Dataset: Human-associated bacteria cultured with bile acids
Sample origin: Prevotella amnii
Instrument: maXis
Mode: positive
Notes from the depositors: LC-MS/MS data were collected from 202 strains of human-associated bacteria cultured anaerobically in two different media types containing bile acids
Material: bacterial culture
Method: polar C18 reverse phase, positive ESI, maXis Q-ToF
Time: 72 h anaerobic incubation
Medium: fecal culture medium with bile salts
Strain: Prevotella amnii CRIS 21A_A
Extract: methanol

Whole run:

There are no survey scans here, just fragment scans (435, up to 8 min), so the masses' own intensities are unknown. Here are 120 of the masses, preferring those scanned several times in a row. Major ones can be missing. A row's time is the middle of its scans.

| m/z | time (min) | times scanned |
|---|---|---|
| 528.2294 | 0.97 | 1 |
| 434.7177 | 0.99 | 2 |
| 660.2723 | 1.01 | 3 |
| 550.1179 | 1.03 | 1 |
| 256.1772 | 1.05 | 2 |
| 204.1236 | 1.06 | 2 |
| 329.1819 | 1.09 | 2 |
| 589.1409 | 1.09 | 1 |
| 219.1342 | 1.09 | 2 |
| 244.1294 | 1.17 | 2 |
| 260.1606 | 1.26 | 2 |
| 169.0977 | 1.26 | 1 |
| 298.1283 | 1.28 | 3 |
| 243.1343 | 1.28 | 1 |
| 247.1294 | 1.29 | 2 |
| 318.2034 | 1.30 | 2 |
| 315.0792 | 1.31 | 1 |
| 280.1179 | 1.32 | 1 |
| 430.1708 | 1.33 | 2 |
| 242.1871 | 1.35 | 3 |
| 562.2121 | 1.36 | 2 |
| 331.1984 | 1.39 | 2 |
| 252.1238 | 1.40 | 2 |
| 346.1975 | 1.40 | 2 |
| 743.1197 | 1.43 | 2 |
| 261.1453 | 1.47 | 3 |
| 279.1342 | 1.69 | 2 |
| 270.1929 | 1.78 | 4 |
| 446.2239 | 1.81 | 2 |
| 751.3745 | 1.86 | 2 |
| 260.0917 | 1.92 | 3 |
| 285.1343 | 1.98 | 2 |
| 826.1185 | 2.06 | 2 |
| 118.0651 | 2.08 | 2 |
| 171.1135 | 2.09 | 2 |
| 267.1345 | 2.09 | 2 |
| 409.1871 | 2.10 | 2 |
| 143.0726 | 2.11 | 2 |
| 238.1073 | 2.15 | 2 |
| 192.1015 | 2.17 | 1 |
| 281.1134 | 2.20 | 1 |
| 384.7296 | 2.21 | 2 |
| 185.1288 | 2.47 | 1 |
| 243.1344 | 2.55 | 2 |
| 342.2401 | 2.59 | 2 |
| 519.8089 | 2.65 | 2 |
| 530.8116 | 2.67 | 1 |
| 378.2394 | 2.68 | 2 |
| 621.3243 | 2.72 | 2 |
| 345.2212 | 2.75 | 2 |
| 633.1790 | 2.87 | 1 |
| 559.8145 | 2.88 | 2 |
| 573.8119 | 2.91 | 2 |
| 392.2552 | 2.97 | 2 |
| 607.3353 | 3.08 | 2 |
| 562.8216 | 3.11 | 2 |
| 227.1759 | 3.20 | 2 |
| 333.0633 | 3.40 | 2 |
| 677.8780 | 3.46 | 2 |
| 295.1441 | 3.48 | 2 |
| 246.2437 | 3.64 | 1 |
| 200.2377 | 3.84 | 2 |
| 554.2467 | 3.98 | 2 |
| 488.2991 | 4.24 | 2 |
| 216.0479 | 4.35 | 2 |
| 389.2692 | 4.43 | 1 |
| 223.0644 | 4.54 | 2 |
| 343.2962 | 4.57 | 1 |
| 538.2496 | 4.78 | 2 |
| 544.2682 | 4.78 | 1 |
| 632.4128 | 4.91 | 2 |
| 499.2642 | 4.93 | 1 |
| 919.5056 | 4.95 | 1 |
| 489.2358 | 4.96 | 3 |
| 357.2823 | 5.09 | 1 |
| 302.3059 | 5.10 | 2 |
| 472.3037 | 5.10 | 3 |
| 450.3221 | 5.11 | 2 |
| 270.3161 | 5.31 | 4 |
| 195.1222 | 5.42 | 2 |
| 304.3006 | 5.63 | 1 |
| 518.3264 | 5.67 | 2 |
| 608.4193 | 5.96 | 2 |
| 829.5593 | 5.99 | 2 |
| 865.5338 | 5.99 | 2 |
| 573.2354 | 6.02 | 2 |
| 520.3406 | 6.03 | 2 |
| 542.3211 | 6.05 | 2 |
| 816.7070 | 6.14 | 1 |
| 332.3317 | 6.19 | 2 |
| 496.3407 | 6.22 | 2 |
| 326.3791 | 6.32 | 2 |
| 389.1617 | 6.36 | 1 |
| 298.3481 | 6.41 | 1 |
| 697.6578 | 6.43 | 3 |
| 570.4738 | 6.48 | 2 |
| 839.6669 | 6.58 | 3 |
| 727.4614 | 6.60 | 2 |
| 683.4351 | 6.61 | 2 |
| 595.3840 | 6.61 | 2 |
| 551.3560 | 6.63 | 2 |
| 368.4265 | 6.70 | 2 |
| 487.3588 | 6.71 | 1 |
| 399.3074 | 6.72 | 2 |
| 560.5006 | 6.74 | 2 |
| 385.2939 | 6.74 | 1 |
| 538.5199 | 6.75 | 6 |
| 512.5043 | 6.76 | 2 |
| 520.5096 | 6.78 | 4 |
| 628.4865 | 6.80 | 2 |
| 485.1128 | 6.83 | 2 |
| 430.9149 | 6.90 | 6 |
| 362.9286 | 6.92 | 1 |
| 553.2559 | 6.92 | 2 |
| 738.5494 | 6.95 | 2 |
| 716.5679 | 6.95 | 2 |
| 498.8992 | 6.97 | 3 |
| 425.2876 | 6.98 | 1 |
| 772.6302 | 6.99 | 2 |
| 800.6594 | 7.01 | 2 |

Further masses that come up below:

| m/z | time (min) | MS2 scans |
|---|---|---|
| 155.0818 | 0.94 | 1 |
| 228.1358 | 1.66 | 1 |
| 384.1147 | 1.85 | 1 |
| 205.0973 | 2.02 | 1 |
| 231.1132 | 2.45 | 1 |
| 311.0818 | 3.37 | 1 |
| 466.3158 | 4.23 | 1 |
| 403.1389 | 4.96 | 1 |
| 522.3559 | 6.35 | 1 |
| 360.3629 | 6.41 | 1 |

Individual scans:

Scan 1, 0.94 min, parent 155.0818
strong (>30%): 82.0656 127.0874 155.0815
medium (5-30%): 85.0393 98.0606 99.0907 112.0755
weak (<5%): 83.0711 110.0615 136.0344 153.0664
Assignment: [M+H]+ of C7H10N2O2; probably Cyclo-prolylglycine, O=C1NCC(=O)N2CCCC12 or a near isomer. Likely class: Carboxylic acids and derivatives.
Peak assignments:
- m/z 155.0815 C7H11N2O2+ precursor
- m/z 127.0874 C6H11N2O+ (CO lost)
- m/z 112.0755 C6H10NO+ (HNCO lost)
- m/z 98.0606 C5H8NO+ (C2H3NO lost)
- m/z 85.0393 C3H5N2O+ (C4H6O lost)
- m/z 82.0656 C5H8N+ (C2H3NO2 lost)

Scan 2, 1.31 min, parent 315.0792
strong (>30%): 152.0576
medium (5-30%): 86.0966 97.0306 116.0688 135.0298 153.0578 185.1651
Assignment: Tentatively EDDS, O=C(O)CC(NCCNC(CC(=O)O)C(=O)O)C(=O)O or a related isomer (C10H16N2O8, [M+Na]+). The call may need more than this one scan.
Structure candidates for C10H16N2O8 [M+Na]+, most likely first:
- 50% EDDS, O=C(O)CC(NCCNC(CC(=O)O)C(=O)O)C(=O)O
- 3% C=C(OO)C(NCCNC(CC(=O)O)C(=O)O)C(=O)O
- 47% none of these
Peak assignments:
- m/z 152.0576 C7H8N2O2+•
- m/z 135.0298 C4H7O5+
- m/z 86.0966 C5H12N+

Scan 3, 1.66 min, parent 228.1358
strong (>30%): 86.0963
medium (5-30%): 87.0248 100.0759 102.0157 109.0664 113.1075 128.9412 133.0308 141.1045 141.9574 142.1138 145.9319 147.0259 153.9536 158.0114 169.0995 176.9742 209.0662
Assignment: [M+Na]+ of C13H19NO; best candidate, uncertain: CCN(CC)CCC(=O)c1ccccc1.
Structure candidates for C13H19NO [M+Na]+, most likely first:
- 50% CCN(CC)CCC(=O)c1ccccc1
- 50% none of these
Peak assignments:
- m/z 100.0759 C5H10NO+
- m/z 86.0963 C5H12N+

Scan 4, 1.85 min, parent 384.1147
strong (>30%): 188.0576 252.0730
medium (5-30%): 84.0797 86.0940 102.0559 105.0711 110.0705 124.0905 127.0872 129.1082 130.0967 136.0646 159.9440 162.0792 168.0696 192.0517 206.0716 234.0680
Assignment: [M+H]+ of C14H17N5O8; best candidate, uncertain: S-N6-succinyladenosine, O=C(O)CC(Nc1ncnc2c1ncn2C1OC(CO)C(O)C1O)C(=O)O.
Structure candidates for C14H17N5O8 [M+H]+, most likely first:
- 51% S-N6-succinyladenosine, O=C(O)CC(Nc1ncnc2c1ncn2C1OC(CO)C(O)C1O)C(=O)O
- 49% none of these
Peak assignments:
- m/z 252.0730 C9H10N5O4+
- m/z 206.0716 C13H8N3+
- m/z 188.0576 C8H6N5O+
- m/z 162.0792 C9H10N2O+•
- m/z 127.0872 C6H11N2O+
- m/z 110.0705 C5H8N3+
- m/z 102.0559 C4H8NO2+

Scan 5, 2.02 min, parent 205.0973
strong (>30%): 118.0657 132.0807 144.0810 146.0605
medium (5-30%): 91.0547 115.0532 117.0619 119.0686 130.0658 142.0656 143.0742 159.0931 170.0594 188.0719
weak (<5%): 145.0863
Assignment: Level 2: Tryptophan | C11H12N2O2 | [M+H]+ | NC(Cc1c[nH]c2ccccc12)C(=O)O.
Peak assignments:
- m/z 188.0719 C11H10NO2+ (NH3 lost)
- m/z 170.0594 C11H8NO+ (H2O + NH3 lost)
- m/z 146.0605 C9H8NO+ (C2H5NO lost)
- m/z 144.0810 C10H10N+ (CH3NO2 lost)
- m/z 142.0656 C10H8N+ (CH5NO2 lost)
- m/z 132.0807 C9H10N+ from *Cc1c[nH]c2ccccc12
- m/z 130.0658 C9H8N+ indolylmethyl (quinolinium)
- m/z 118.0657 C8H8N+ from *c1c[nH]c2ccccc12
- m/z 91.0547 C7H7+

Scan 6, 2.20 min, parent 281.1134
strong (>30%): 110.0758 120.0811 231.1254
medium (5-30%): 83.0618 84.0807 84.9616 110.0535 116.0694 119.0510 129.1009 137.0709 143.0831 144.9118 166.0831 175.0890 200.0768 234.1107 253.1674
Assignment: Tentatively Asp-Phe, NC(CC(=O)O)C(=O)NC(Cc1ccccc1)C(=O)O or a related isomer (C13H16N2O5, [M+H]+). Some main peaks are unassigned, so the spectrum may be mixed.

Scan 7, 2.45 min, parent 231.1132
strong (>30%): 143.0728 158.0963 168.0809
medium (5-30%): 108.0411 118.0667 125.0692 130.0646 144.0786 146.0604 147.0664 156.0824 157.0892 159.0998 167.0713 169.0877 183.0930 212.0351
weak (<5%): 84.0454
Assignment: [M+H]+ of C13H14N2O2; probably Tetrahydroharman-3-carboxylic acid, CC1NC(C(=O)O)Cc2c1[nH]c1ccccc21 or a near isomer.
Structure candidates for C13H14N2O2 [M+H]+, most likely first:
- 43% Tetrahydroharman-3-carboxylic acid, CC1NC(C(=O)O)Cc2c1[nH]c1ccccc21
- 57% none of these
Peak assignments:
- m/z 183.0930 C12H11N2+ (CH4O2 lost)
- m/z 168.0809 C12H10N+ (CH5NO2 lost)
- m/z 158.0963 C11H12N+ (C2H3NO2 lost)
- m/z 157.0892 C11H11N+•
- m/z 146.0604 C9H8NO+ (C4H7NO lost)
- m/z 143.0728 C10H9N+•
- m/z 130.0646 C9H8N+
- m/z 84.0454 C4H6NO+

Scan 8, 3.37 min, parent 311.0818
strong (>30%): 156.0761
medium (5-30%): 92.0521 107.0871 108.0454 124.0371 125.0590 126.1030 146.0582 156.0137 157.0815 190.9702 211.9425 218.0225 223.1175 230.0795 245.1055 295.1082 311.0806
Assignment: [M+H]+ of C12H14N4O4S; best candidate, uncertain: Sulfadimethoxine, COc1cc(NS(=O)(=O)c2ccc(N)cc2)nc(OC)n1. Likely class: Benzene and substituted derivatives.
Structure candidates for C12H14N4O4S [M+H]+, most likely first:
- 56% Sulfadimethoxine, COc1cc(NS(=O)(=O)c2ccc(N)cc2)nc(OC)n1
- 10% sulphamoprine, COc1cc(OC)nc(NS(=O)(=O)c2ccc(N)cc2)n1
- 6% Sulfadoxine, COc1ncnc(NS(=O)(=O)c2ccc(N)cc2)c1OC
- 28% none of these
Peak assignments:
- m/z 311.0806 C12H15N4O4S+ precursor
- m/z 230.0795 C11H10N4O2+•
- m/z 218.0225 C6H8N3O4S+ (C6H7N lost)
- m/z 156.0761 C6H10N3O2+
- m/z 126.1030 C6H12N3+
- m/z 125.0590 C7H9O2+
- m/z 108.0454 C6H6NO+
- m/z 92.0521 C3H10NS+

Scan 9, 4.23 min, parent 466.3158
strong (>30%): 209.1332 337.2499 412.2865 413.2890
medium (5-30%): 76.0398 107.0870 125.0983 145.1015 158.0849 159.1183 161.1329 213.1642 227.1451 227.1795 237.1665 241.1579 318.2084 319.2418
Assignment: [M+H]+ of C26H43NO6, probably glycocholic acid, CC(CCC(=O)NCC(=O)O)C1CCC2C3C(O)CC4CC(O)CCC4(C)C3CC(O)C12C. Likely class: Steroids and steroid derivatives.
Structure candidates for C26H43NO6 [M+H]+, most likely first:
- 85% glycocholic acid, CC(CCC(=O)NCC(=O)O)C1CCC2C3C(O)CC4CC(O)CCC4(C)C3CC(O)C12C
- 15% none of these
Peak assignments:
- m/z 412.2865 C26H38NO3+ (3 H2O lost)
- m/z 319.2418 C24H31+
- m/z 318.2084 C19H28NO3+
- m/z 241.1579 C17H21O+
- m/z 227.1795 C17H23+
- m/z 213.1642 C16H21+
- m/z 209.1332 C16H17+
- m/z 161.1329 C12H17+
- m/z 145.1015 C11H13+
- m/z 76.0398 C2H6NO2+

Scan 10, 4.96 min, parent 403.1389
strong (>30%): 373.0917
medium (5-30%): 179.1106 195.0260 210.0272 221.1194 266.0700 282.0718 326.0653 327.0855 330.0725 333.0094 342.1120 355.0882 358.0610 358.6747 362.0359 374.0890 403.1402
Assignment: Tentatively Hexamethylquercetagetin, COc1ccc(-c2oc3cc(OC)c(OC)c(OC)c3c(=O)c2OC)cc1OC or a related isomer (C21H22O8, [M+H]+). Likely class: Flavonoids.
Structure candidates for C21H22O8 [M+H]+, most likely first:
- 8% Hexamethylquercetagetin, COc1ccc(-c2oc3cc(OC)c(OC)c(OC)c3c(=O)c2OC)cc1OC
- 5% Nobiletin, COc1ccc(-c2cc(=O)c3c(OC)c(OC)c(OC)c(OC)c3o2)cc1OC
- 87% none of these
Peak assignments:
- m/z 403.1402 C21H23O8+ precursor
- m/z 373.0917 C19H17O8+ (C2H6 lost)
- m/z 327.0855 C18H15O6+ (C3H8O2 lost)

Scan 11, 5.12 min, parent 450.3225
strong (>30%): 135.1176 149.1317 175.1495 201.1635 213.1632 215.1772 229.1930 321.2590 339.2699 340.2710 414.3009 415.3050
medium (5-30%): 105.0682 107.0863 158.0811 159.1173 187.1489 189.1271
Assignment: [M+H]+ of C26H43NO5, probably Glycoursodeoxycholic acid, CC(CCC(=O)NCC(=O)O)C1CCC2C3C(O)CC4CC(O)CCC4(C)C3CCC12C. Likely class: Steroids and steroid derivatives.
Structure candidates for C26H43NO5 [M+H]+, most likely first:
- 80% Glycoursodeoxycholic acid, CC(CCC(=O)NCC(=O)O)C1CCC2C3C(O)CC4CC(O)CCC4(C)C3CCC12C
- 3% glycodeoxycholic acid, CC(CCC(=O)NCC(=O)O)C1CCC2C3CCC4CC(O)CCC4(C)C3CC(O)C12C
- 17% none of these
Peak assignments:
- m/z 414.3009 C26H40NO3+ (2 H2O lost)
- m/z 339.2699 C24H35O+
- m/z 321.2590 C24H33+
- m/z 213.1632 C16H21+
- m/z 201.1635 C15H21+
- m/z 189.1271 C13H17O+
- m/z 187.1489 C14H19+
- m/z 159.1173 C12H15+
- m/z 158.0811 C7H12NO3+ from *C(C)CCC(=O)NCC(=O)O
- m/z 135.1176 C10H15+
- m/z 107.0863 C8H11+

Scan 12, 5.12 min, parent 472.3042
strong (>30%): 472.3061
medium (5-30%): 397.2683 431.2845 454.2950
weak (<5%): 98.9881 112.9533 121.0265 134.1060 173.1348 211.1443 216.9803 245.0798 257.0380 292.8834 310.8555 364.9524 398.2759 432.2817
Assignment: Appears at about the same time as scan 11, and the two masses fit one molecule, C26H43NO5, as [M+H]+ there and [M+Na]+ here. Without that clue: Tentatively glycodeoxycholic acid, CC(CCC(=O)NCC(=O)O)C1CCC2C3CCC4CC(O)CCC4(C)C3CC(O)C12C or a related isomer (C26H43NO5, [M+Na]+).

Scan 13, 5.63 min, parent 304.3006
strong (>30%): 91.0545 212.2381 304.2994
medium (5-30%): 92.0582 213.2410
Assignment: [M]+ of C21H38N; probably Benzododecinium, CCCCCCCCCCCC[N+](C)(C)Cc1ccccc1 or a near isomer. Likely class: Benzene and substituted derivatives. This scan alone may not settle the call.
Peak assignments:
- m/z 304.2994 C21H38N+ precursor
- m/z 212.2381 C14H30N+ (C7H8 lost)
- m/z 91.0545 C7H7+

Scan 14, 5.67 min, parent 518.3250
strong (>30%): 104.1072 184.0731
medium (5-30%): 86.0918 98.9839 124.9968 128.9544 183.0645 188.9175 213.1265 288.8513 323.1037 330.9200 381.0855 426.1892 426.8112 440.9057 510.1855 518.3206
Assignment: lysophosphatidylcholine; LPC 18:3; C26H48NO7P; [M+H]+.
Peak assignments:
- m/z 518.3206 C26H49NO7P+ precursor
- m/z 184.0731 C5H15NO4P+
- m/z 183.0645 C9H11O4+
- m/z 104.1072 C5H14NO+
- m/z 98.9839 H4O4P+

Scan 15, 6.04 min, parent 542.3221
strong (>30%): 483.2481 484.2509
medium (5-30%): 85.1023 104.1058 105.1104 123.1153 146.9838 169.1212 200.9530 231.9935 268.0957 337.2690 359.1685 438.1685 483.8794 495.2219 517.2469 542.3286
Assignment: Tentatively the lipid LPC 18:2 (C26H50NO7P, [M+Na]+).
Peak assignments:
- m/z 542.3286 C26H50NNaO7P+ precursor
- m/z 483.2481 C23H41NaO7P+ (C3H9N lost)
- m/z 146.9838 C4H4O4P+

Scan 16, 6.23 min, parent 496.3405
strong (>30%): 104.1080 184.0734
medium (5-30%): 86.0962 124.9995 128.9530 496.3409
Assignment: C24H50NO7P, seen as [M+H]+: LPC 16:0.
Peak assignments:
- m/z 496.3409 C24H51NO7P+ precursor
- m/z 184.0734 C5H15NO4P+
- m/z 124.9995 C2H6O4P+
- m/z 104.1080 C5H14NO+
- m/z 86.0962 C5H12N+

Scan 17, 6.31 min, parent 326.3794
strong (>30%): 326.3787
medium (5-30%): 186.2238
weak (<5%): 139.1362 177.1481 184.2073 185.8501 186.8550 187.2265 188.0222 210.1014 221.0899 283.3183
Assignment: Tentatively Didecyl-dimethylammonium, CCCCCCCCCC[N+](C)(C)CCCCCCCCCC or a related isomer (C22H48N, [M]+).

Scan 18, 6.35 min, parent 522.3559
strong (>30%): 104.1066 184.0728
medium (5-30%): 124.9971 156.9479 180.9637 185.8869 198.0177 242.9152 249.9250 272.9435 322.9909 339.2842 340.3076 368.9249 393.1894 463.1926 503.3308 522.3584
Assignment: [M+H]+ of LPC 18:1, C26H52NO7P (rule-based lipid annotation).
Peak assignments:
- m/z 522.3584 C26H53NO7P+ precursor
- m/z 184.0728 C5H15NO4P+
- m/z 104.1066 C5H14NO+

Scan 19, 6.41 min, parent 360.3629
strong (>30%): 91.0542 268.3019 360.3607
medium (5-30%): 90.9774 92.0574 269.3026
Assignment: [M]+ of C25H46N; probably Cetalkonium, CCCCCCCCCCCCCCCC[N+](C)(C)Cc1ccccc1 or a near isomer. Likely class: Benzene and substituted derivatives. This scan alone may not settle the call.
Structure candidates for C25H46N [M]+, most likely first:
- 27% Cetalkonium, CCCCCCCCCCCCCCCC[N+](C)(C)Cc1ccccc1
- 73% none of these
Peak assignments:
- m/z 360.3607 C25H46N+ precursor
- m/z 268.3019 C18H38N+ (C7H8 lost)
- m/z 91.0542 C7H7+

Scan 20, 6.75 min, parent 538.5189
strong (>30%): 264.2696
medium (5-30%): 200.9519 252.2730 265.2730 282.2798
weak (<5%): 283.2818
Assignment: [M+H]+ of Cer 18:1;O2/16:0, C34H67NO3 (rule-based lipid annotation).
Peak assignments:
- m/z 282.2798 C18H36NO+
- m/z 264.2696 C18H34N+

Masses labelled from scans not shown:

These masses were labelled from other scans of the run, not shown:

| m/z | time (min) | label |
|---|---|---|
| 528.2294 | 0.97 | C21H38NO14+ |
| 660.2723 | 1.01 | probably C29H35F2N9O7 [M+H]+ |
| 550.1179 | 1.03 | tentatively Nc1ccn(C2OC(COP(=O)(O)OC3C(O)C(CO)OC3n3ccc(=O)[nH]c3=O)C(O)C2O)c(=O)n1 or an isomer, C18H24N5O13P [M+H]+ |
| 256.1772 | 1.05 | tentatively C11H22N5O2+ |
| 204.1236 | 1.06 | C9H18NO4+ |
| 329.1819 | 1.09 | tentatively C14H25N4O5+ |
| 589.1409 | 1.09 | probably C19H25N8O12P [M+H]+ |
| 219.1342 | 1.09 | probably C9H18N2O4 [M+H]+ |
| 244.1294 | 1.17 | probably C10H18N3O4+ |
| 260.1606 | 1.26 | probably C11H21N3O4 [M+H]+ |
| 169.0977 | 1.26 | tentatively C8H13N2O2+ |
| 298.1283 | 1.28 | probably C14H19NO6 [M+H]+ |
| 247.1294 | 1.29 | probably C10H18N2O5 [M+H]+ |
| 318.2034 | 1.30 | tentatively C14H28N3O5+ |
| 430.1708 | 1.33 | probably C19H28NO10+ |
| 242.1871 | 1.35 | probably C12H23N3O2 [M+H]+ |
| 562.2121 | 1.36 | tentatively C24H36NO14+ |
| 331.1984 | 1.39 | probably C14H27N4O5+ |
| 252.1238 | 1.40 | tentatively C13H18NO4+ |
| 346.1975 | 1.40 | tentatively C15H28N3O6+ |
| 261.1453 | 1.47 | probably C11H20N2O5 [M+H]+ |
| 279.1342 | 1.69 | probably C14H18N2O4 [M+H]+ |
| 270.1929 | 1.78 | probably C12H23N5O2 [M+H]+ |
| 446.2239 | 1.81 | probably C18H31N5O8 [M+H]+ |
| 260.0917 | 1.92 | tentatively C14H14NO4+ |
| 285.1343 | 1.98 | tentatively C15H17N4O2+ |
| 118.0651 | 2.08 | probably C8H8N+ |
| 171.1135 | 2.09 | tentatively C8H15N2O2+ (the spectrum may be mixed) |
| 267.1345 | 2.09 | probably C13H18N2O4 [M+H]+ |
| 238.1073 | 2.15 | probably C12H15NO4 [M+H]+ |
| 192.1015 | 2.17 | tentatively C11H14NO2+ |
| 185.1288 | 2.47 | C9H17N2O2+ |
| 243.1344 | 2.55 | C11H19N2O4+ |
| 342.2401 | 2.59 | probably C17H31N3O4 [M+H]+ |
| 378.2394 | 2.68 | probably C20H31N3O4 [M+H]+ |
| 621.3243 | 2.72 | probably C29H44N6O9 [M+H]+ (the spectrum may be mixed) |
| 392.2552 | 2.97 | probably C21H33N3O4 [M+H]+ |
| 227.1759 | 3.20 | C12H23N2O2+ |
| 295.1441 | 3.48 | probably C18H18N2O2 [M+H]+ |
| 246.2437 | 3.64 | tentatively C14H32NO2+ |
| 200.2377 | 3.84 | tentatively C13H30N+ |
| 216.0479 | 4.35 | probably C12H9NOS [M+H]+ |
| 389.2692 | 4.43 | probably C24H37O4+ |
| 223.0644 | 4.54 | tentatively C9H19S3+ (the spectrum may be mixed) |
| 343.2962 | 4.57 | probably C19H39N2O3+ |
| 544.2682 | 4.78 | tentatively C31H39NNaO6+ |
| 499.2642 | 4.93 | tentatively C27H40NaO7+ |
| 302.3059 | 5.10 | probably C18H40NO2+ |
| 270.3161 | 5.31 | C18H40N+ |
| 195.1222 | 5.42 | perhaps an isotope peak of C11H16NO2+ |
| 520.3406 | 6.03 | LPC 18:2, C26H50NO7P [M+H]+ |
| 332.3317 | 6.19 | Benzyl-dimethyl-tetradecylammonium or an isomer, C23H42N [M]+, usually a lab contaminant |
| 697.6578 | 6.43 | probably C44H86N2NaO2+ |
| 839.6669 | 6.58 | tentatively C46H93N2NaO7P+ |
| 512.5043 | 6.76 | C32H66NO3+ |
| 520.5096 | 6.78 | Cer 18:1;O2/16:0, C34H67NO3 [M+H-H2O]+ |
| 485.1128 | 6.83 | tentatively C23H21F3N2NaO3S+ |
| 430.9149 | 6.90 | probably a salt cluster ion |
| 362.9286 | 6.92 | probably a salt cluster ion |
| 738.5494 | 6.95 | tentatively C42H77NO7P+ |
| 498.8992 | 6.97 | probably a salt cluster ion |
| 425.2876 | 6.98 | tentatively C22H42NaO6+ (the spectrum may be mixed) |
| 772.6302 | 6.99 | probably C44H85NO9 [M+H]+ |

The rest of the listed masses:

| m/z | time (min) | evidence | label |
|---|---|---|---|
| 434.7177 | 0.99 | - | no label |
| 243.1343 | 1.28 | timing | probably [M+H-NH3]+ of the molecule that gives 260.1606 (C11H21N3O4) |
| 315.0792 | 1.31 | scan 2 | tentatively EDDS or an isomer, C10H16N2O8 [M+Na]+ |
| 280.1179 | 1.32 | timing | probably [M+H-H2O]+ of the molecule that gives 298.1283 (C14H19NO6) |
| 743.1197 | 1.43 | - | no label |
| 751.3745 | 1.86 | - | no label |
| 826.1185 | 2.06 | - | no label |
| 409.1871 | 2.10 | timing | probably [2M+H]+ of the molecule that gives 205.0973 (putatively Tryptophan) |
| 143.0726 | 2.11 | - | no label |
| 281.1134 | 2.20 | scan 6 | tentatively Asp-Phe or an isomer, C13H16N2O5 [M+H]+ (the spectrum may be mixed) |
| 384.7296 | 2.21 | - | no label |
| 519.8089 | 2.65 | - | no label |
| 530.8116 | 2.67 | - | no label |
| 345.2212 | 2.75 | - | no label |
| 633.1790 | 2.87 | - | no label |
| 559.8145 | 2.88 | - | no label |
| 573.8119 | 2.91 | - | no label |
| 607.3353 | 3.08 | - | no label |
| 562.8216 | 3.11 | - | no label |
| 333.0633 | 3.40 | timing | probably [M+Na]+ of the molecule that gives 311.0818 (tentatively Sulfadimethoxine), often an added standard |
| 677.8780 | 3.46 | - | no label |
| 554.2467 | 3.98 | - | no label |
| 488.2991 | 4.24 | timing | probably [M+Na]+ of the molecule that gives 466.3158 (likely glycocholic acid) |
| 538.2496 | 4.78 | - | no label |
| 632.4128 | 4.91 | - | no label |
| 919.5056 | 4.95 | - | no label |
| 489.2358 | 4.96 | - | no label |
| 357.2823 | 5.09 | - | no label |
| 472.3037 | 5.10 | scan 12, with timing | tentatively glycodeoxycholic acid or an isomer, C26H43NO5 [M+Na]+, though it may just be [M+Na]+ of the molecule that gives 450.3221 (likely Glycoursodeoxycholic acid) |
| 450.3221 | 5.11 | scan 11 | likely Glycoursodeoxycholic acid, C26H43NO5 [M+H]+ |
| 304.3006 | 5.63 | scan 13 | likely Benzododecinium or an isomer, C21H38N [M]+, usually a lab contaminant |
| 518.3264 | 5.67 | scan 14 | LPC 18:3, C26H48NO7P [M+H]+ |
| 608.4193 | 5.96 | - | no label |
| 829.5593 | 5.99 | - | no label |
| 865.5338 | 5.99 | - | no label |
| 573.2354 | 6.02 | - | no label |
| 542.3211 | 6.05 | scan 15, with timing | probably [M+Na]+ of the molecule that gives 520.3406 (LPC 18:2) |
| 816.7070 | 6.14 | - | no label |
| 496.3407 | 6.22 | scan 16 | putatively LPC 16:0, C24H50NO7P [M+H]+ |
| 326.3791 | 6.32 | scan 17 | tentatively Didecyl-dimethylammonium or an isomer, C22H48N [M]+, usually a lab contaminant |
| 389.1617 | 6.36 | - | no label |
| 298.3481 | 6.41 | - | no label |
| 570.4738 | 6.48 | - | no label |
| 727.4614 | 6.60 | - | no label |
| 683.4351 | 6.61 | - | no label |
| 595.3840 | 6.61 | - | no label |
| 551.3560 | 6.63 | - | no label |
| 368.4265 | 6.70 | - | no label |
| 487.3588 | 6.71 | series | probably an ethoxylated polymer, in a series with steps of C2H4O |
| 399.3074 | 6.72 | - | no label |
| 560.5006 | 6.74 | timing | probably [M+Na]+ of the molecule that gives 538.5199 (Cer 18:1;O2/16:0) |
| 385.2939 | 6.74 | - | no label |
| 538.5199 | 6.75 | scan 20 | Cer 18:1;O2/16:0, C34H67NO3 [M+H]+ |
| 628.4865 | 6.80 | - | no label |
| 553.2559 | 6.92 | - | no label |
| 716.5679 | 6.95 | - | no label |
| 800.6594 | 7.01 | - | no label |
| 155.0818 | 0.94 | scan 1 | likely Cyclo-prolylglycine or an isomer, C7H10N2O2 [M+H]+ |
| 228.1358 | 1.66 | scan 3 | tentatively CCN(CC)CCC(=O)c1ccccc1, C13H19NO [M+Na]+ |
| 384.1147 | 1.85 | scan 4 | tentatively S-N6-succinyladenosine, C14H17N5O8 [M+H]+ |
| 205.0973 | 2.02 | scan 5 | putatively Tryptophan, C11H12N2O2 [M+H]+ |
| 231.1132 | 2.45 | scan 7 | likely Tetrahydroharman-3-carboxylic acid or an isomer, C13H14N2O2 [M+H]+ |
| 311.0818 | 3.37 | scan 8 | tentatively Sulfadimethoxine, C12H14N4O4S [M+H]+, often an added standard |
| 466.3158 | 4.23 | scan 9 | likely glycocholic acid, C26H43NO6 [M+H]+ |
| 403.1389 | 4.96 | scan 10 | tentatively Hexamethylquercetagetin or an isomer, C21H22O8 [M+H]+ |
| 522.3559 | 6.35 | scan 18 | LPC 18:1, C26H52NO7P [M+H]+ |
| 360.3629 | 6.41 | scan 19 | likely Cetalkonium or an isomer, C25H46N [M]+, usually a lab contaminant |

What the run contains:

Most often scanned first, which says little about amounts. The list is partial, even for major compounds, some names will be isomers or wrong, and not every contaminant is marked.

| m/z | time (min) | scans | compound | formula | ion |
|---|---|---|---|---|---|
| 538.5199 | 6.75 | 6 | Cer 18:1;O2/16:0 | C34H67NO3 | [M+H]+ |
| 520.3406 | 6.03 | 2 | LPC 18:2 | C26H50NO7P | [M+H]+ |
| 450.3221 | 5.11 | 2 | likely Glycoursodeoxycholic acid | C26H43NO5 | [M+H]+ |
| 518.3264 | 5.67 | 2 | LPC 18:3 | C26H48NO7P | [M+H]+ |
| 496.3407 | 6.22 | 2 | putatively LPC 16:0 | C24H50NO7P | [M+H]+ |
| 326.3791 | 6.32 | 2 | tentatively Didecyl-dimethylammonium or an isomer, usually a lab contaminant | C22H48N | [M]+ |
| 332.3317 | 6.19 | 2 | Benzyl-dimethyl-tetradecylammonium or an isomer, usually a lab contaminant | C23H42N | [M]+ |
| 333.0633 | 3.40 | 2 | tentatively Sulfadimethoxine, often an added standard | C12H14N4O4S | probably [M+Na]+ |
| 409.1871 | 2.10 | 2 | putatively Tryptophan | C11H12N2O2 | probably [2M+H]+ |
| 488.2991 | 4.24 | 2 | likely glycocholic acid | C26H43NO6 | probably [M+Na]+ |
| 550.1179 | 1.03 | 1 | tentatively Nc1ccn(C2OC(COP(=O)(O)OC3C(O)C(CO)OC3n3ccc(=O)[nH]c3=O)C(O)C2O)c(=O)n1 or an isomer | C18H24N5O13P | [M+H]+ |
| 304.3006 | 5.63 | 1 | likely Benzododecinium or an isomer, usually a lab contaminant | C21H38N | [M]+ |
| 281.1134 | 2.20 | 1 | tentatively Asp-Phe or an isomer (the spectrum may be mixed) | C13H16N2O5 | [M+H]+ |
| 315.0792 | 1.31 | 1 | tentatively EDDS or an isomer | C10H16N2O8 | [M+Na]+ |
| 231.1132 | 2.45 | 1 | likely Tetrahydroharman-3-carboxylic acid or an isomer | C13H14N2O2 | [M+H]+ |
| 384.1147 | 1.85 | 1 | tentatively S-N6-succinyladenosine | C14H17N5O8 | [M+H]+ |
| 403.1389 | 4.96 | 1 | tentatively Hexamethylquercetagetin or an isomer | C21H22O8 | [M+H]+ |
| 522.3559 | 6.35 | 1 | LPC 18:1 | C26H52NO7P | [M+H]+ |
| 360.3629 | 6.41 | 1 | likely Cetalkonium or an isomer, usually a lab contaminant | C25H46N | [M]+ |
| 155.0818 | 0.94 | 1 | likely Cyclo-prolylglycine or an isomer | C7H10N2O2 | [M+H]+ |
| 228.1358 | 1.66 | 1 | tentatively CCN(CC)CCC(=O)c1ccccc1 | C13H19NO | [M+Na]+ |